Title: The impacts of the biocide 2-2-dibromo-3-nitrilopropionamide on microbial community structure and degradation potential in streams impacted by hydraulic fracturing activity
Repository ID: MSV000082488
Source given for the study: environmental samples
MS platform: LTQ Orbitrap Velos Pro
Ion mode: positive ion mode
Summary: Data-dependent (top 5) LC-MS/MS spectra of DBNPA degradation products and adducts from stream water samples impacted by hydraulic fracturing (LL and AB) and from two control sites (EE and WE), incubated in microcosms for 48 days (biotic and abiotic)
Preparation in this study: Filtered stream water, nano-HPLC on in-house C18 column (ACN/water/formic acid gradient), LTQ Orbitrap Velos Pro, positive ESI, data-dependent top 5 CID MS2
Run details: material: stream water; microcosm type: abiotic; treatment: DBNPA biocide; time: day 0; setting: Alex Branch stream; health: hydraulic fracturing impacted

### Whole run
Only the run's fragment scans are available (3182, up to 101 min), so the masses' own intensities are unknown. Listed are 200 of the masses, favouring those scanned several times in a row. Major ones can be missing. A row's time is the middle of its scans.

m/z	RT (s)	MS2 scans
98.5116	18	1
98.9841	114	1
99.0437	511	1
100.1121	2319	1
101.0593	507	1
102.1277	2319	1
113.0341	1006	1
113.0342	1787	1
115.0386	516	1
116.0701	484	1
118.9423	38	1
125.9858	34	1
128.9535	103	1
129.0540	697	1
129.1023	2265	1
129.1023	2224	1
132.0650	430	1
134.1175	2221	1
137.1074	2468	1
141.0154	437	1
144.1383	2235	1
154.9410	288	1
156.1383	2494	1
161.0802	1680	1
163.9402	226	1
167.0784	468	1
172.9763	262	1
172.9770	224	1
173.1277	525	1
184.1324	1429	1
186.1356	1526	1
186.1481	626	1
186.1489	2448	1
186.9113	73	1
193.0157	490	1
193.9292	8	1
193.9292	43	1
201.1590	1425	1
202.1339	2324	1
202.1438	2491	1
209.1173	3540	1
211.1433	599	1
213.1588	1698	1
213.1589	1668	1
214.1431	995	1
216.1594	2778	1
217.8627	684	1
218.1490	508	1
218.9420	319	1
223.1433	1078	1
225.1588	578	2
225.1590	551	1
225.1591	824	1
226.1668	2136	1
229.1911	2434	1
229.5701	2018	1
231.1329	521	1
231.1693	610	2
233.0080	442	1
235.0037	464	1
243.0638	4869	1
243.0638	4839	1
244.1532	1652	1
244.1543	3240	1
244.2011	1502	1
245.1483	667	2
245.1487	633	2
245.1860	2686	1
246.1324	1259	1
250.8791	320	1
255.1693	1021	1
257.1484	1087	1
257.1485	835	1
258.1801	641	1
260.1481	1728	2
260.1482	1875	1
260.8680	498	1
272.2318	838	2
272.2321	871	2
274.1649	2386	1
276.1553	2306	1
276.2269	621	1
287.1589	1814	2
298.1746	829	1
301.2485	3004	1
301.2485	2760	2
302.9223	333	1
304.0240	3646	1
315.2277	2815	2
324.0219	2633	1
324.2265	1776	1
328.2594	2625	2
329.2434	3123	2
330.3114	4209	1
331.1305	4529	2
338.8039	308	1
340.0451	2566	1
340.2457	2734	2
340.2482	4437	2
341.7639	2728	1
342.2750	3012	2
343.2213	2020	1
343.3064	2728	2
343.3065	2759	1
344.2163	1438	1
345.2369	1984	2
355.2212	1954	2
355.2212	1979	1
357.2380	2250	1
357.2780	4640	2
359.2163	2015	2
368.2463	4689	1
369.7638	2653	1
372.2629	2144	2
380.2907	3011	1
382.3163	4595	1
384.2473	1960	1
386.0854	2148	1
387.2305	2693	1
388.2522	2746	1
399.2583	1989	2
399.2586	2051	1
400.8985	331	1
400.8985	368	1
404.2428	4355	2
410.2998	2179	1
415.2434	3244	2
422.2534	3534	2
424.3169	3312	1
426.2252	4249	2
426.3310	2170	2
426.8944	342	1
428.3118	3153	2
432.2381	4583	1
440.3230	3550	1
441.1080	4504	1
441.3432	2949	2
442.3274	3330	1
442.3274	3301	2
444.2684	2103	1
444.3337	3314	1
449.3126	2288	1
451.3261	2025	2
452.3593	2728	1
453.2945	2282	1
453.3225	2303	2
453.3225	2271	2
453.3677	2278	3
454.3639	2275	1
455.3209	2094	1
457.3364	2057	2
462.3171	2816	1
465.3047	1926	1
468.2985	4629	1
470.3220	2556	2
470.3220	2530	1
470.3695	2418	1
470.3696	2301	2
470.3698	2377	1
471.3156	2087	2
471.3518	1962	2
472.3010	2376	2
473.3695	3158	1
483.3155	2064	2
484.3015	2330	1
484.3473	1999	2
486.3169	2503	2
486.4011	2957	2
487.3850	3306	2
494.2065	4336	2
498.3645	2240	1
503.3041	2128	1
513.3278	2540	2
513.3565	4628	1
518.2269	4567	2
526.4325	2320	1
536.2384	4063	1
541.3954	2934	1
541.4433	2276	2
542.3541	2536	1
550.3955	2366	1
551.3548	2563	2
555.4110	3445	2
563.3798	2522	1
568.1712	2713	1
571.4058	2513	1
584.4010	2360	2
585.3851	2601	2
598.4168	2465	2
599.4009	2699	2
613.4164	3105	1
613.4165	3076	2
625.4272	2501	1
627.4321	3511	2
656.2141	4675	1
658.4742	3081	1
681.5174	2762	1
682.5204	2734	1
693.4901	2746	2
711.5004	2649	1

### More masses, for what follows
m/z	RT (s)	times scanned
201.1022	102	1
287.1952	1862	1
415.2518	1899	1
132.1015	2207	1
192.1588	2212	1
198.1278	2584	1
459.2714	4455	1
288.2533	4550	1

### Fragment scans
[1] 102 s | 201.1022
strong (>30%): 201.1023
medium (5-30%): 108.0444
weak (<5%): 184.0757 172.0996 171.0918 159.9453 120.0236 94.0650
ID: Likely 4,4`-Oxydianiline, Nc1ccc(Oc2ccc(N)cc2)cc1 or a close isomer (C12H12N2O, [M+H]+). Estimated probability 0.90.
Possible structures for C12H12N2O [M+H]+ (probability): 4,4`-Oxydianiline, Nc1ccc(Oc2ccc(N)cc2)cc1 0.47; other 0.53
Peak assignments: 201.1023: C12H13N2O+ precursor; 184.0757: C12H10NO+ (NH3 lost); 171.0918: C11H11N2+ (CH2O lost); 108.0444: C6H6NO+ (C6H7N lost)

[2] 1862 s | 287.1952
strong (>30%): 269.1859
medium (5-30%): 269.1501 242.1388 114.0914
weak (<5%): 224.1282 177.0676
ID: [M+H]+ of C14H26N2O4; a weak lead is 6-(6-acetamidohexanoylamino)hexanoic acid, CC(=O)NCCCCCC(=O)NCCCCCC(=O)O or something close to it. Estimated probability 0.50.
Possible structures for C14H26N2O4 [M+H]+ (probability): 6-(6-acetamidohexanoylamino)hexanoic acid, CC(=O)NCCCCCC(=O)NCCCCCC(=O)O 0.36; other 0.64
Peak assignments: 269.1859: C14H25N2O3+ (H2O lost); 242.1388: C12H20NO4+ (C2H7N lost); 114.0914: C6H12NO+

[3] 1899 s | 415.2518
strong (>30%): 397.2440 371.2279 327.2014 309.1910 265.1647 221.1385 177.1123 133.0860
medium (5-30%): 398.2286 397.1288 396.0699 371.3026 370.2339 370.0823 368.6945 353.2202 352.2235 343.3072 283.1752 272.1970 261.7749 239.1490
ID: Likely Nonaethylene glycol, OCCOCCOCCOCCOCCOCCOCCOCCOCCO (C18H38O10, [M+H]+). Estimated probability 0.75. Class: Organooxygen compounds.
Possible structures for C18H38O10 [M+H]+ (probability): Nonaethylene glycol, OCCOCCOCCOCCOCCOCCOCCOCCOCCO 0.75; other 0.25
Peak assignments: 397.2440: C18H37O9+ (H2O lost); 371.2279: C16H35O9+ (C2H4O lost); 327.2014: C14H31O8+ (C4H8O2 lost); 309.1910: C14H29O7+; 283.1752: C12H27O7+; 265.1647: C12H25O6+; 239.1490: C10H23O6+; 221.1385: C10H21O5+; 177.1123: C8H17O4+; 133.0860: C6H13O3+

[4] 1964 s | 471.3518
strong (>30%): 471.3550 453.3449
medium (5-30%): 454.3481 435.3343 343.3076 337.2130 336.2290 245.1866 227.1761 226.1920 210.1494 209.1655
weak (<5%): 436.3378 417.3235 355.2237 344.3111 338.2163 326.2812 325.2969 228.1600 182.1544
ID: Likely NCCCCCCNC(=O)CCCCC(=O)NCCCCCCNC(=O)CCCCC(=O)O (C24H46N4O5, [M+H]+). Estimated probability 0.75. Class: Fatty Acyls.
Possible structures for C24H46N4O5 [M+H]+ (probability): NCCCCCCNC(=O)CCCCC(=O)NCCCCCCNC(=O)CCCCC(=O)O 0.75; other 0.25
Peak assignments: 471.3550: C24H47N4O5+ precursor; 453.3449: C24H45N4O4+ (H2O lost); 435.3343: C24H43N4O3+ (2 H2O lost); 417.3235: C24H41N4O2+ (3 H2O lost); 355.2237: C18H31N2O5+; 343.3076: C18H39N4O2+; 336.2290: C20H32O4+•; 245.1866: C12H25N2O3+; 228.1600: C12H22NO3+; 227.1761: C12H23N2O2+; 226.1920: C12H24N3O+; 210.1494: C12H20NO2+; 209.1655: C12H21N2O+

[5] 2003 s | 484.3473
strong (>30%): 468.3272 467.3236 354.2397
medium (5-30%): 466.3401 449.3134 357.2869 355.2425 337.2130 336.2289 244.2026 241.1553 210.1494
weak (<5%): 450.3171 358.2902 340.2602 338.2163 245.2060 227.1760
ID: Ion C24H46N5O5+, likely [M+H]+ of C24H45N5O5; structure open. Estimated probability 0.99.
Peak assignments: 467.3236: C24H43N4O5+ (NH3 lost); 466.3401: C24H44N5O4+ (H2O lost); 449.3134: C24H41N4O4+ (H2O + NH3 lost); 357.2869: C18H37N4O3+; 354.2397: C18H32N3O4+; 337.2130: C18H29N2O4+; 336.2289: C18H30N3O3+; 244.2026: C12H26N3O2+; 241.1553: C12H21N2O3+; 210.1494: C12H20NO2+

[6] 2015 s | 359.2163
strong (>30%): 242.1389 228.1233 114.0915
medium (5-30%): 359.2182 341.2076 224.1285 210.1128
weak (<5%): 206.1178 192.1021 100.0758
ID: Ion C17H31N2O6+, likely [M+H]+ of C17H30N2O6; structure open. Estimated probability 0.96.
Peak assignments: 359.2182: C17H31N2O6+ precursor; 341.2076: C17H29N2O5+ (H2O lost); 242.1389: C12H20NO4+; 228.1233: C11H18NO4+; 224.1285: C12H18NO3+; 210.1128: C11H16NO3+; 114.0915: C6H12NO+

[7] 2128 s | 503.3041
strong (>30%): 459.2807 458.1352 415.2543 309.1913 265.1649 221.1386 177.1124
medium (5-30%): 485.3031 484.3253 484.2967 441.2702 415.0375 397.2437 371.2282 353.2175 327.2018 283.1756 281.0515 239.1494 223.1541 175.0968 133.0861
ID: Likely undecaethylene glycol, OCCOCCOCCOCCOCCOCCOCCOCCOCCOCCOCCO or a close isomer (C22H46O12, [M+H]+). Estimated probability 0.81. Class: Organooxygen compounds.
Possible structures for C22H46O12 [M+H]+ (probability): undecaethylene glycol, OCCOCCOCCOCCOCCOCCOCCOCCOCCOCCOCCO 0.20; other 0.80
Peak assignments: 459.2807: C20H43O11+ (C2H4O lost); 441.2702: C20H41O10+ (C2H6O2 lost); 415.2543: C18H39O10+ (C4H8O2 lost); 397.2437: C18H37O9+; 371.2282: C16H35O9+; 353.2175: C16H33O8+; 327.2018: C14H31O8+; 309.1913: C14H29O7+; 283.1756: C12H27O7+; 265.1649: C12H25O6+; 239.1494: C10H23O6+; 223.1541: C10H23O5+; 221.1386: C10H21O5+; 177.1124: C8H17O4+; 175.0968: C8H15O4+; 133.0861: C6H13O3+

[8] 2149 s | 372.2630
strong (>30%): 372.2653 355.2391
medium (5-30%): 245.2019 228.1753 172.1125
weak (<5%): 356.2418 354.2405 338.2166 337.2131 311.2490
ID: Ion C22H34N3O2+, likely [M+H]+ of C22H33N3O2; structure open. Estimated probability 0.85.
Peak assignments: 372.2653: C22H34N3O2+ precursor; 355.2391: C22H31N2O2+ (NH3 lost); 245.2019: C16H25N2+; 228.1753: C16H22N+; 172.1125: C12H14N+

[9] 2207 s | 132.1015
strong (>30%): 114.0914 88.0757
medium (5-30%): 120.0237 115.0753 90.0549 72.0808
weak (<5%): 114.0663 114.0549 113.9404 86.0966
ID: Likely 4-(2-Hydroxyethyl)morpholine, OCCN1CCOCC1 or a close isomer (C6H13NO2, [M+H]+). Estimated probability 0.73.
Peak assignments: 115.0753: C6H11O2+ (NH3 lost); 114.0914: C6H12NO+ (H2O lost); 90.0549: C3H8NO2+ (C3H6 lost); 88.0757: C4H10NO+ (C2H4O lost); 72.0808: C4H10N+ (C2H4O2 lost)

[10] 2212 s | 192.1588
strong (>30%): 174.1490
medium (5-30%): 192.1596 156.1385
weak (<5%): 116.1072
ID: [M+H]+ of C9H21NO3; best candidate, uncertain: Triisopropanolamine, CC(O)CN(CC(C)O)CC(C)O. Estimated probability 0.53. Class: Organonitrogen compounds.
Possible structures for C9H21NO3 [M+H]+ (probability): Triisopropanolamine, CC(O)CN(CC(C)O)CC(C)O 0.53; other 0.47
Peak assignments: 192.1596: C9H22NO3+ precursor; 174.1490: C9H20NO2+ (H2O lost); 156.1385: C9H18NO+ (2 H2O lost)

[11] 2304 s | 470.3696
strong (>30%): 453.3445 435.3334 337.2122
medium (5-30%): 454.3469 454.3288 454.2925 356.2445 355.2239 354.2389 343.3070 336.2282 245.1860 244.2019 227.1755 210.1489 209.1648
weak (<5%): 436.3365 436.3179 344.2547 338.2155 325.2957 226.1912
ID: Ion C24H48N5O4+, likely [M+H]+ of C24H47N5O4; structure open. Estimated probability 0.83.
Peak assignments: 453.3445: C24H45N4O4+ (NH3 lost); 435.3334: C24H43N4O3+ (H2O + NH3 lost); 354.2389: C18H32N3O4+; 343.3070: C18H39N4O2+; 336.2282: C20H32O4+•; 245.1860: C12H25N2O3+; 244.2019: C12H26N3O2+; 227.1755: C12H23N2O2+; 226.1912: C12H24N3O+; 210.1489: C12H20NO2+; 209.1648: C12H21N2O+

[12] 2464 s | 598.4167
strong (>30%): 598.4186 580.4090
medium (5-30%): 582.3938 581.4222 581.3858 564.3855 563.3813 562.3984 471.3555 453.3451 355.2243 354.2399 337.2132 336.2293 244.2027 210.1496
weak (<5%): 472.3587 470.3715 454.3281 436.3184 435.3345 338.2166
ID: Ion C30H56N5O7+, likely [M+H]+ of C30H55N5O7; structure open. Estimated probability 0.91. Class: Fatty Acyls.
Peak assignments: 598.4186: C30H56N5O7+ precursor; 580.4090: C30H54N5O6+ (H2O lost); 563.3813: C30H51N4O6+ (H2O + NH3 lost); 562.3984: C30H52N5O5+ (2 H2O lost); 454.3281: C24H44N3O5+; 355.2243: C18H31N2O5+; 354.2399: C18H32N3O4+; 337.2132: C18H29N2O4+; 336.2293: C18H30N3O3+; 244.2027: C12H26N3O2+; 210.1496: C12H20NO2+

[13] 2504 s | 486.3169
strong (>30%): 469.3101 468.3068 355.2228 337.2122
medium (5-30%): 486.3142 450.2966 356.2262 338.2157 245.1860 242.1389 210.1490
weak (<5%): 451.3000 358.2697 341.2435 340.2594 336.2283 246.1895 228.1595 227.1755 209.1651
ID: Ion C24H44N3O7+, likely [M+H]+ of C24H43N3O7; structure open. Estimated probability 0.99.
Possible structures for C24H43N3O7 [M+H]+ (probability): O=C(O)CCCCCNC(=O)CCCCCNC(=O)CCCCCNC(=O)CCCCC(=O)O 0.43; other 0.57
Peak assignments: 486.3142: C24H44N3O7+ precursor; 468.3068: C24H42N3O6+ (H2O lost); 450.2966: C24H40N3O5+ (2 H2O lost); 355.2228: C18H31N2O5+; 341.2435: C18H33N2O4+; 337.2122: C18H29N2O4+; 245.1860: C12H25N2O3+; 242.1389: C12H20NO4+; 228.1595: C12H22NO3+; 227.1755: C12H23N2O2+; 210.1490: C12H20NO2+

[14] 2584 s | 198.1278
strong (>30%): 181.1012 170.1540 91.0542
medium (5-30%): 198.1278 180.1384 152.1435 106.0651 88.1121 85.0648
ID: [M+H]+ of C14H15N; a weak lead is Dibenzylamine, c1ccc(CNCc2ccccc2)cc1 or something close to it. Estimated probability 0.70. Class: Benzene and substituted derivatives.
Possible structures for C14H15N [M+H]+ (probability): Dibenzylamine, c1ccc(CNCc2ccccc2)cc1 0.38; other 0.62
Peak assignments: 198.1278: C14H16N+ precursor; 181.1012: C14H13+ (NH3 lost); 106.0651: C7H8N+ (C7H8 lost); 91.0542: C7H7+

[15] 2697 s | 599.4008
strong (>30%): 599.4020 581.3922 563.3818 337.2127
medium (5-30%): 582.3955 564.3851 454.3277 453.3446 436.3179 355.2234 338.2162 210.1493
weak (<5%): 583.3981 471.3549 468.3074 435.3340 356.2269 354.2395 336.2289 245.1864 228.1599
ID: Ion C30H55N4O8+, likely [M+H]+ of C30H54N4O8; structure open. Estimated probability 0.98.
Possible structures for C30H54N4O8 [M+H]+ (probability): O=C(O)CCCCC(=O)NCCCCCCNC(=O)CCCCC(=O)NCCCCCCNC(=O)CCCCC(=O)O (in silico) 0.13; O=C(O)CCCCCNC(=O)CCCCCNC(=O)CCCCCNC(=O)CCCCCNC(=O)CCCCC(=O)O 0.05; O=C(O)CCCCCNC(=O)CCCCCNC(=O)CCCCC(=O)NCCCCCC(=O)NCCCCCC(=O)O 0.03; other 0.79
Peak assignments: 599.4020: C30H55N4O8+ precursor; 581.3922: C30H53N4O7+ (H2O lost); 563.3818: C30H51N4O6+ (2 H2O lost); 454.3277: C24H44N3O5+; 453.3446: C24H45N4O4+; 436.3179: C24H42N3O4+; 355.2234: C18H31N2O5+; 337.2127: C18H29N2O4+; 336.2289: C18H30N3O3+; 245.1864: C12H25N2O3+; 210.1493: C12H20NO2+

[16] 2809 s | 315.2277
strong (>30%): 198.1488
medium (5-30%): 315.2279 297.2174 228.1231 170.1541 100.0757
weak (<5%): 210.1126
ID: Ion C16H31N2O4+, likely [M+H]+ of C16H30N2O4; structure open. Estimated probability 0.94.
Possible structures for C16H30N2O4 [M+H]+ (probability): CCCCCNC(=O)CCCCC(=O)NCCCCC(=O)O (in silico) 0.11; other 0.89
Peak assignments: 315.2279: C16H31N2O4+ precursor; 297.2174: C16H29N2O3+ (H2O lost); 228.1231: C11H18NO4+ (C5H13N lost); 198.1488: C11H20NO2+; 170.1541: C10H20NO+; 100.0757: C5H10NO+

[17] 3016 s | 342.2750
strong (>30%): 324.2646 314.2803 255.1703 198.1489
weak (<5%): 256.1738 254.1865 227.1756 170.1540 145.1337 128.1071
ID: Ion C18H36N3O3+, likely [M+H]+ of C18H35N3O3; structure open. Estimated probability 0.99. Class: Carboxylic acids and derivatives.
Peak assignments: 324.2646: C18H34N3O2+ (H2O lost); 314.2803: C17H36N3O2+ (CO lost); 255.1703: C13H23N2O3+ (C5H13N lost); 198.1489: C11H20NO2+; 170.1540: C10H20NO+; 145.1337: C7H17N2O+

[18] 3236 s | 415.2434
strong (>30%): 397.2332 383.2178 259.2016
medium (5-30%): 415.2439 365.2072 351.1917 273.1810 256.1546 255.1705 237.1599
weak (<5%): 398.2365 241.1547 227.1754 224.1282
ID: Ion C20H35N2O7+, likely [M+H]+ of C20H34N2O7; structure open. Estimated probability 0.94.
Peak assignments: 415.2439: C20H35N2O7+ precursor; 397.2332: C20H33N2O6+ (H2O lost); 383.2178: C19H31N2O6+ (CH4O lost); 365.2072: C19H29N2O5+; 351.1917: C18H27N2O5+; 273.1810: C13H25N2O4+; 259.2016: C13H27N2O3+; 256.1546: C13H22NO4+; 255.1705: C13H23N2O3+; 237.1599: C13H21N2O2+; 227.1754: C12H23N2O2+

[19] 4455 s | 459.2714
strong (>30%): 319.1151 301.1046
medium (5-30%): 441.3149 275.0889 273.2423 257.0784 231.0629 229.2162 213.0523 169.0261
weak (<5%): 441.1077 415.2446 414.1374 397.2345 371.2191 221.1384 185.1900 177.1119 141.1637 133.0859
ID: [M+H]+ of C20H43O9P; a weak lead is CCCCCCCCCCOCCOCCOCCOCCOCCOP(=O)(O)O or something close to it. Estimated probability 0.52. Class: Organic phosphoric acids and derivatives.
Possible structures for C20H43O9P [M+H]+ (probability): CCCCCCCCCCOCCOCCOCCOCCOCCOP(=O)(O)O 0.41; other 0.59
Peak assignments: 319.1151: C10H24O9P+; 301.1046: C10H22O8P+; 275.0889: C8H20O8P+; 273.2423: C16H33O3+; 257.0784: C8H18O7P+; 231.0629: C6H16O7P+; 229.2162: C14H29O2+; 221.1384: C10H21O5+; 213.0523: C6H14O6P+; 169.0261: C4H10O5P+

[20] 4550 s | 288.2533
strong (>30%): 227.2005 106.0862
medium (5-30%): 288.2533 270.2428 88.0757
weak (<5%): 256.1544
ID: Likely Lauryl diethanolamide, CCCCCCCCCCCC(=O)N(CCO)CCO or a close isomer (C16H33NO3, [M+H]+). Estimated probability 0.86. Class: Fatty Acyls.
Peak assignments: 288.2533: C16H34NO3+ precursor; 270.2428: C16H32NO2+ (H2O lost); 227.2005: C14H27O2+ (C2H7NO lost); 106.0862: C4H12NO2+; 88.0757: C4H10NO+

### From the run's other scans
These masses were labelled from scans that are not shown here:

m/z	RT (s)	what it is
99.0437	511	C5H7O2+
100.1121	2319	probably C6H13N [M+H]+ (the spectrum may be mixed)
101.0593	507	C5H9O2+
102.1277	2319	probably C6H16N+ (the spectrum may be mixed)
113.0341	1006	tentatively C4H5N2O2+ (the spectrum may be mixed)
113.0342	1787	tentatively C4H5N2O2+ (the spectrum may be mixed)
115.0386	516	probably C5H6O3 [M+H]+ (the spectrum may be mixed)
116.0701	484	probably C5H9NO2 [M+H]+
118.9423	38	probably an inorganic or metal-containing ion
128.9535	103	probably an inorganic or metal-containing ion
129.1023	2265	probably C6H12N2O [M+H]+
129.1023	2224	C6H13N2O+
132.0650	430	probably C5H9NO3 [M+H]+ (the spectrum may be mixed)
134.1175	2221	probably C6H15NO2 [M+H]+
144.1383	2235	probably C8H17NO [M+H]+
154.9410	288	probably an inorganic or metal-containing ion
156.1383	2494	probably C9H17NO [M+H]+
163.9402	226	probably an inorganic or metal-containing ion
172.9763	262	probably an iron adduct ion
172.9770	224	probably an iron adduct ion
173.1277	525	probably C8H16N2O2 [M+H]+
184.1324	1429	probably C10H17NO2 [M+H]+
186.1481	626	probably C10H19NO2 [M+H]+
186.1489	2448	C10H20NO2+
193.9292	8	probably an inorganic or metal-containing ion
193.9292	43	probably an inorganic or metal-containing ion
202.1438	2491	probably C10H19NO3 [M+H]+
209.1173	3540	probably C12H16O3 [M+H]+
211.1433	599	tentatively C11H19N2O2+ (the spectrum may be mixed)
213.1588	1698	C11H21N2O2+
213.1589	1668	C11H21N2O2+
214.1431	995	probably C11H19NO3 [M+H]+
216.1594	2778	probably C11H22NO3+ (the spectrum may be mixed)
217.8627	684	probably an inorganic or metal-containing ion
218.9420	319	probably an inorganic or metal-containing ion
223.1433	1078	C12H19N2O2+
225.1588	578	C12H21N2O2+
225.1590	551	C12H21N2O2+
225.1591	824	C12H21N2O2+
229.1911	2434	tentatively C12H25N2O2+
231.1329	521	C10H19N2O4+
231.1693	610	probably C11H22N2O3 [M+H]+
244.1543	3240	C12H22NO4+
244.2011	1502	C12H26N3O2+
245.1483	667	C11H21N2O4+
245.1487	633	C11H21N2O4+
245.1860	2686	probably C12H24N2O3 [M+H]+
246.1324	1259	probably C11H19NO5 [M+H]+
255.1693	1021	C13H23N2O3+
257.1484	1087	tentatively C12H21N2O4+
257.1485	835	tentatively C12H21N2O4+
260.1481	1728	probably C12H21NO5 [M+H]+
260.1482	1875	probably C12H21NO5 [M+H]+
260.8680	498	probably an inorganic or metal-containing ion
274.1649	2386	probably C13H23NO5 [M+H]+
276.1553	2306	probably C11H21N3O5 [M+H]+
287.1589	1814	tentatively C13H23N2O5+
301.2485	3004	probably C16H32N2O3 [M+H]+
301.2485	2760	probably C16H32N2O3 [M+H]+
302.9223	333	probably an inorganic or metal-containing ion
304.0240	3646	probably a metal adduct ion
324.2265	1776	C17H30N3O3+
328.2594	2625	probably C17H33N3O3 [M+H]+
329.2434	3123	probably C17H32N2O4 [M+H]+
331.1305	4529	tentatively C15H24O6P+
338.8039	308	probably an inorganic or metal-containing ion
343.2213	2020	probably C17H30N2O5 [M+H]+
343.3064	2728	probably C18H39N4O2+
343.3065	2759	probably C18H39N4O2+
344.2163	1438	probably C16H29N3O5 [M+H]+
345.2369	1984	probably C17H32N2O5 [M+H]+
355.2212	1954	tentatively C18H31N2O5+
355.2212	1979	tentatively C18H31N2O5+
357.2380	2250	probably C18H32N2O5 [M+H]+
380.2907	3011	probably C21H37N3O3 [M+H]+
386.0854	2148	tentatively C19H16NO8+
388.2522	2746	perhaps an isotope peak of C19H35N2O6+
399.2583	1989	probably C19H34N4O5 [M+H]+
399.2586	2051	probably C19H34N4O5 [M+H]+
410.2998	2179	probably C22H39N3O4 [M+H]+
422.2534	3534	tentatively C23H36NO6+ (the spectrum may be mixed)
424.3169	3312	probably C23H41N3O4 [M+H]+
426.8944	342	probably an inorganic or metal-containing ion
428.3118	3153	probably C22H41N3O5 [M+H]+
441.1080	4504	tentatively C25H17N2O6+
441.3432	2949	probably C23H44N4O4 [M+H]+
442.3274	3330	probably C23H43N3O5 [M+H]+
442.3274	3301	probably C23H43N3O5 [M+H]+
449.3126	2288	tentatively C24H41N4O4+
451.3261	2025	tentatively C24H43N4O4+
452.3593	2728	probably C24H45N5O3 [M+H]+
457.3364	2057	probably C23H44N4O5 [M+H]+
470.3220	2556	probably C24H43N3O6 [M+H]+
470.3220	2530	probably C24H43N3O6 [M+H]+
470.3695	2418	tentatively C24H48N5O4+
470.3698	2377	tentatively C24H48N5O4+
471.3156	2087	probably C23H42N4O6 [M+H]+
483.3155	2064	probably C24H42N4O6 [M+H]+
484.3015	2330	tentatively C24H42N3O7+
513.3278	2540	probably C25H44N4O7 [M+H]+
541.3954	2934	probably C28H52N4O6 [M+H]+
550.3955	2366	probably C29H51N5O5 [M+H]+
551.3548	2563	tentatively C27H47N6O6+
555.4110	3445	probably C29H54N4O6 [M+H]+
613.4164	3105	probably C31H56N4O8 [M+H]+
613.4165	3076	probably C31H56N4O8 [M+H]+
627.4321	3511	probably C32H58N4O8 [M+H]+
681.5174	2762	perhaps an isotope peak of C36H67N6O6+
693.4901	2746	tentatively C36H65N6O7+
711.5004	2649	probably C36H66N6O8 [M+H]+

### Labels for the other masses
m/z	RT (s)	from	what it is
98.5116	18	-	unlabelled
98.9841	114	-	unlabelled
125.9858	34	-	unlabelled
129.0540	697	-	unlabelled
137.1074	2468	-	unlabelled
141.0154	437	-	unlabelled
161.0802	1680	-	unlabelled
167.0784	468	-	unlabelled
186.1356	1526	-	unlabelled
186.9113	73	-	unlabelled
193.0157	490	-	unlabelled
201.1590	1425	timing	probably [M+NH4]+ of the molecule that gives 184.1324 (C10H17NO2)
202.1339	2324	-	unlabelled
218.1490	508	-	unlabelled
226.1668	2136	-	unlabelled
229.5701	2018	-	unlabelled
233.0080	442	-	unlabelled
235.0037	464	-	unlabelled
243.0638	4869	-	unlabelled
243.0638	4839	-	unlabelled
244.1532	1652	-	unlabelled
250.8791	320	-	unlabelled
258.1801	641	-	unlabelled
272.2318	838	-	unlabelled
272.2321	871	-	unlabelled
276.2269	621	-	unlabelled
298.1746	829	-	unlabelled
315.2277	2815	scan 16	probably C16H30N2O4 [M+H]+
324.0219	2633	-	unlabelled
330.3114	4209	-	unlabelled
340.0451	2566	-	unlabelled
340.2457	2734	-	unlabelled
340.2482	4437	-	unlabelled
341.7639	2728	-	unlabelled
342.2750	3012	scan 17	probably C18H35N3O3 [M+H]+
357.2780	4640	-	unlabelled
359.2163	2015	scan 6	probably C17H30N2O6 [M+H]+
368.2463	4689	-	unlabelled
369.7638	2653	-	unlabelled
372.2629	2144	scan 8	probably C22H33N3O2 [M+H]+
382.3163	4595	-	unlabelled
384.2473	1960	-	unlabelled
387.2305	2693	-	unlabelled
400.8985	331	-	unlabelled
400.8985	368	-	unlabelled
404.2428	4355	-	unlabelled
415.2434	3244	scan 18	probably C20H34N2O7 [M+H]+
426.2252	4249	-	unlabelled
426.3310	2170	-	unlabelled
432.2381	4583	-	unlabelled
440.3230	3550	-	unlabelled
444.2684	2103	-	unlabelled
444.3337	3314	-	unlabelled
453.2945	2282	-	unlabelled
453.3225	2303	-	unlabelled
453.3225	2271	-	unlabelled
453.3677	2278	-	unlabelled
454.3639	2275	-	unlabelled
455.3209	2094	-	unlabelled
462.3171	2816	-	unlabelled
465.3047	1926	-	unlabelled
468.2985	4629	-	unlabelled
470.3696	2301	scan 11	probably C24H47N5O4 [M+H]+
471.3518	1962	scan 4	likely NCCCCCCNC(=O)CCCCC(=O)NCCCCCCNC(=O)CCCCC(=O)O, C24H46N4O5 [M+H]+, usually a lab contaminant
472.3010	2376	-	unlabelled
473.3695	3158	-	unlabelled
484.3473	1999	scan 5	probably C24H45N5O5 [M+H]+
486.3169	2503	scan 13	probably C24H43N3O7 [M+H]+
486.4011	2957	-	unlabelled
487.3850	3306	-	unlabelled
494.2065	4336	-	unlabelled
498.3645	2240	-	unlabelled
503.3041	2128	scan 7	likely undecaethylene glycol or an isomer, C22H46O12 [M+H]+, usually a lab contaminant
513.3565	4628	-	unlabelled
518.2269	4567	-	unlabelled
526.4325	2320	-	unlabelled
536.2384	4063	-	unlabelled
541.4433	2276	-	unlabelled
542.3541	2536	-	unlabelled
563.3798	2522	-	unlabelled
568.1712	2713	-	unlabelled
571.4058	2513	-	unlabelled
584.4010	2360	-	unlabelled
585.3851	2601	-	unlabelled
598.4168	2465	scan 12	probably C30H55N5O7 [M+H]+
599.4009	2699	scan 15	probably C30H54N4O8 [M+H]+
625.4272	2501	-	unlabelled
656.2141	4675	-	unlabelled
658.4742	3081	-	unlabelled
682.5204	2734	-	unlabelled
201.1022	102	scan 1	likely 4,4`-Oxydianiline or an isomer, C12H12N2O [M+H]+, usually a lab contaminant
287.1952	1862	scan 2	tentatively 6-(6-acetamidohexanoylamino)hexanoic acid or an isomer, C14H26N2O4 [M+H]+, usually a lab contaminant
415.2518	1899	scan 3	likely Nonaethylene glycol, C18H38O10 [M+H]+, usually a lab contaminant
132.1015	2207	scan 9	likely 4-(2-Hydroxyethyl)morpholine or an isomer, C6H13NO2 [M+H]+, usually a lab contaminant
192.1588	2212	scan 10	tentatively Triisopropanolamine, C9H21NO3 [M+H]+, usually a lab contaminant
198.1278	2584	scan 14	tentatively Dibenzylamine or an isomer, C14H15N [M+H]+, usually a lab contaminant
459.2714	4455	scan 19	tentatively CCCCCCCCCCOCCOCCOCCOCCOCCOP(=O)(O)O or an isomer, C20H43O9P [M+H]+, usually a lab contaminant
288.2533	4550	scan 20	likely Lauryl diethanolamide or an isomer, C16H33NO3 [M+H]+, usually a lab contaminant

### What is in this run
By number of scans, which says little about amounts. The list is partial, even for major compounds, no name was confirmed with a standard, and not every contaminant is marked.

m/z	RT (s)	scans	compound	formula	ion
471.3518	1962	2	likely NCCCCCCNC(=O)CCCCC(=O)NCCCCCCNC(=O)CCCCC(=O)O, usually a lab contaminant	C24H46N4O5	[M+H]+
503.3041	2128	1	likely undecaethylene glycol or an isomer, usually a lab contaminant	C22H46O12	[M+H]+
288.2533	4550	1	likely Lauryl diethanolamide or an isomer, usually a lab contaminant	C16H33NO3	[M+H]+
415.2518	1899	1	likely Nonaethylene glycol, usually a lab contaminant	C18H38O10	[M+H]+
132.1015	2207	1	likely 4-(2-Hydroxyethyl)morpholine or an isomer, usually a lab contaminant	C6H13NO2	[M+H]+
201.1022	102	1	likely 4,4`-Oxydianiline or an isomer, usually a lab contaminant	C12H12N2O	[M+H]+
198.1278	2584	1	tentatively Dibenzylamine or an isomer, usually a lab contaminant	C14H15N	[M+H]+
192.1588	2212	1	tentatively Triisopropanolamine, usually a lab contaminant	C9H21NO3	[M+H]+
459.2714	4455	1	tentatively CCCCCCCCCCOCCOCCOCCOCCOCCOP(=O)(O)O or an isomer, usually a lab contaminant	C20H43O9P	[M+H]+
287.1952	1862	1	tentatively 6-(6-acetamidohexanoylamino)hexanoic acid or an isomer, usually a lab contaminant	C14H26N2O4	[M+H]+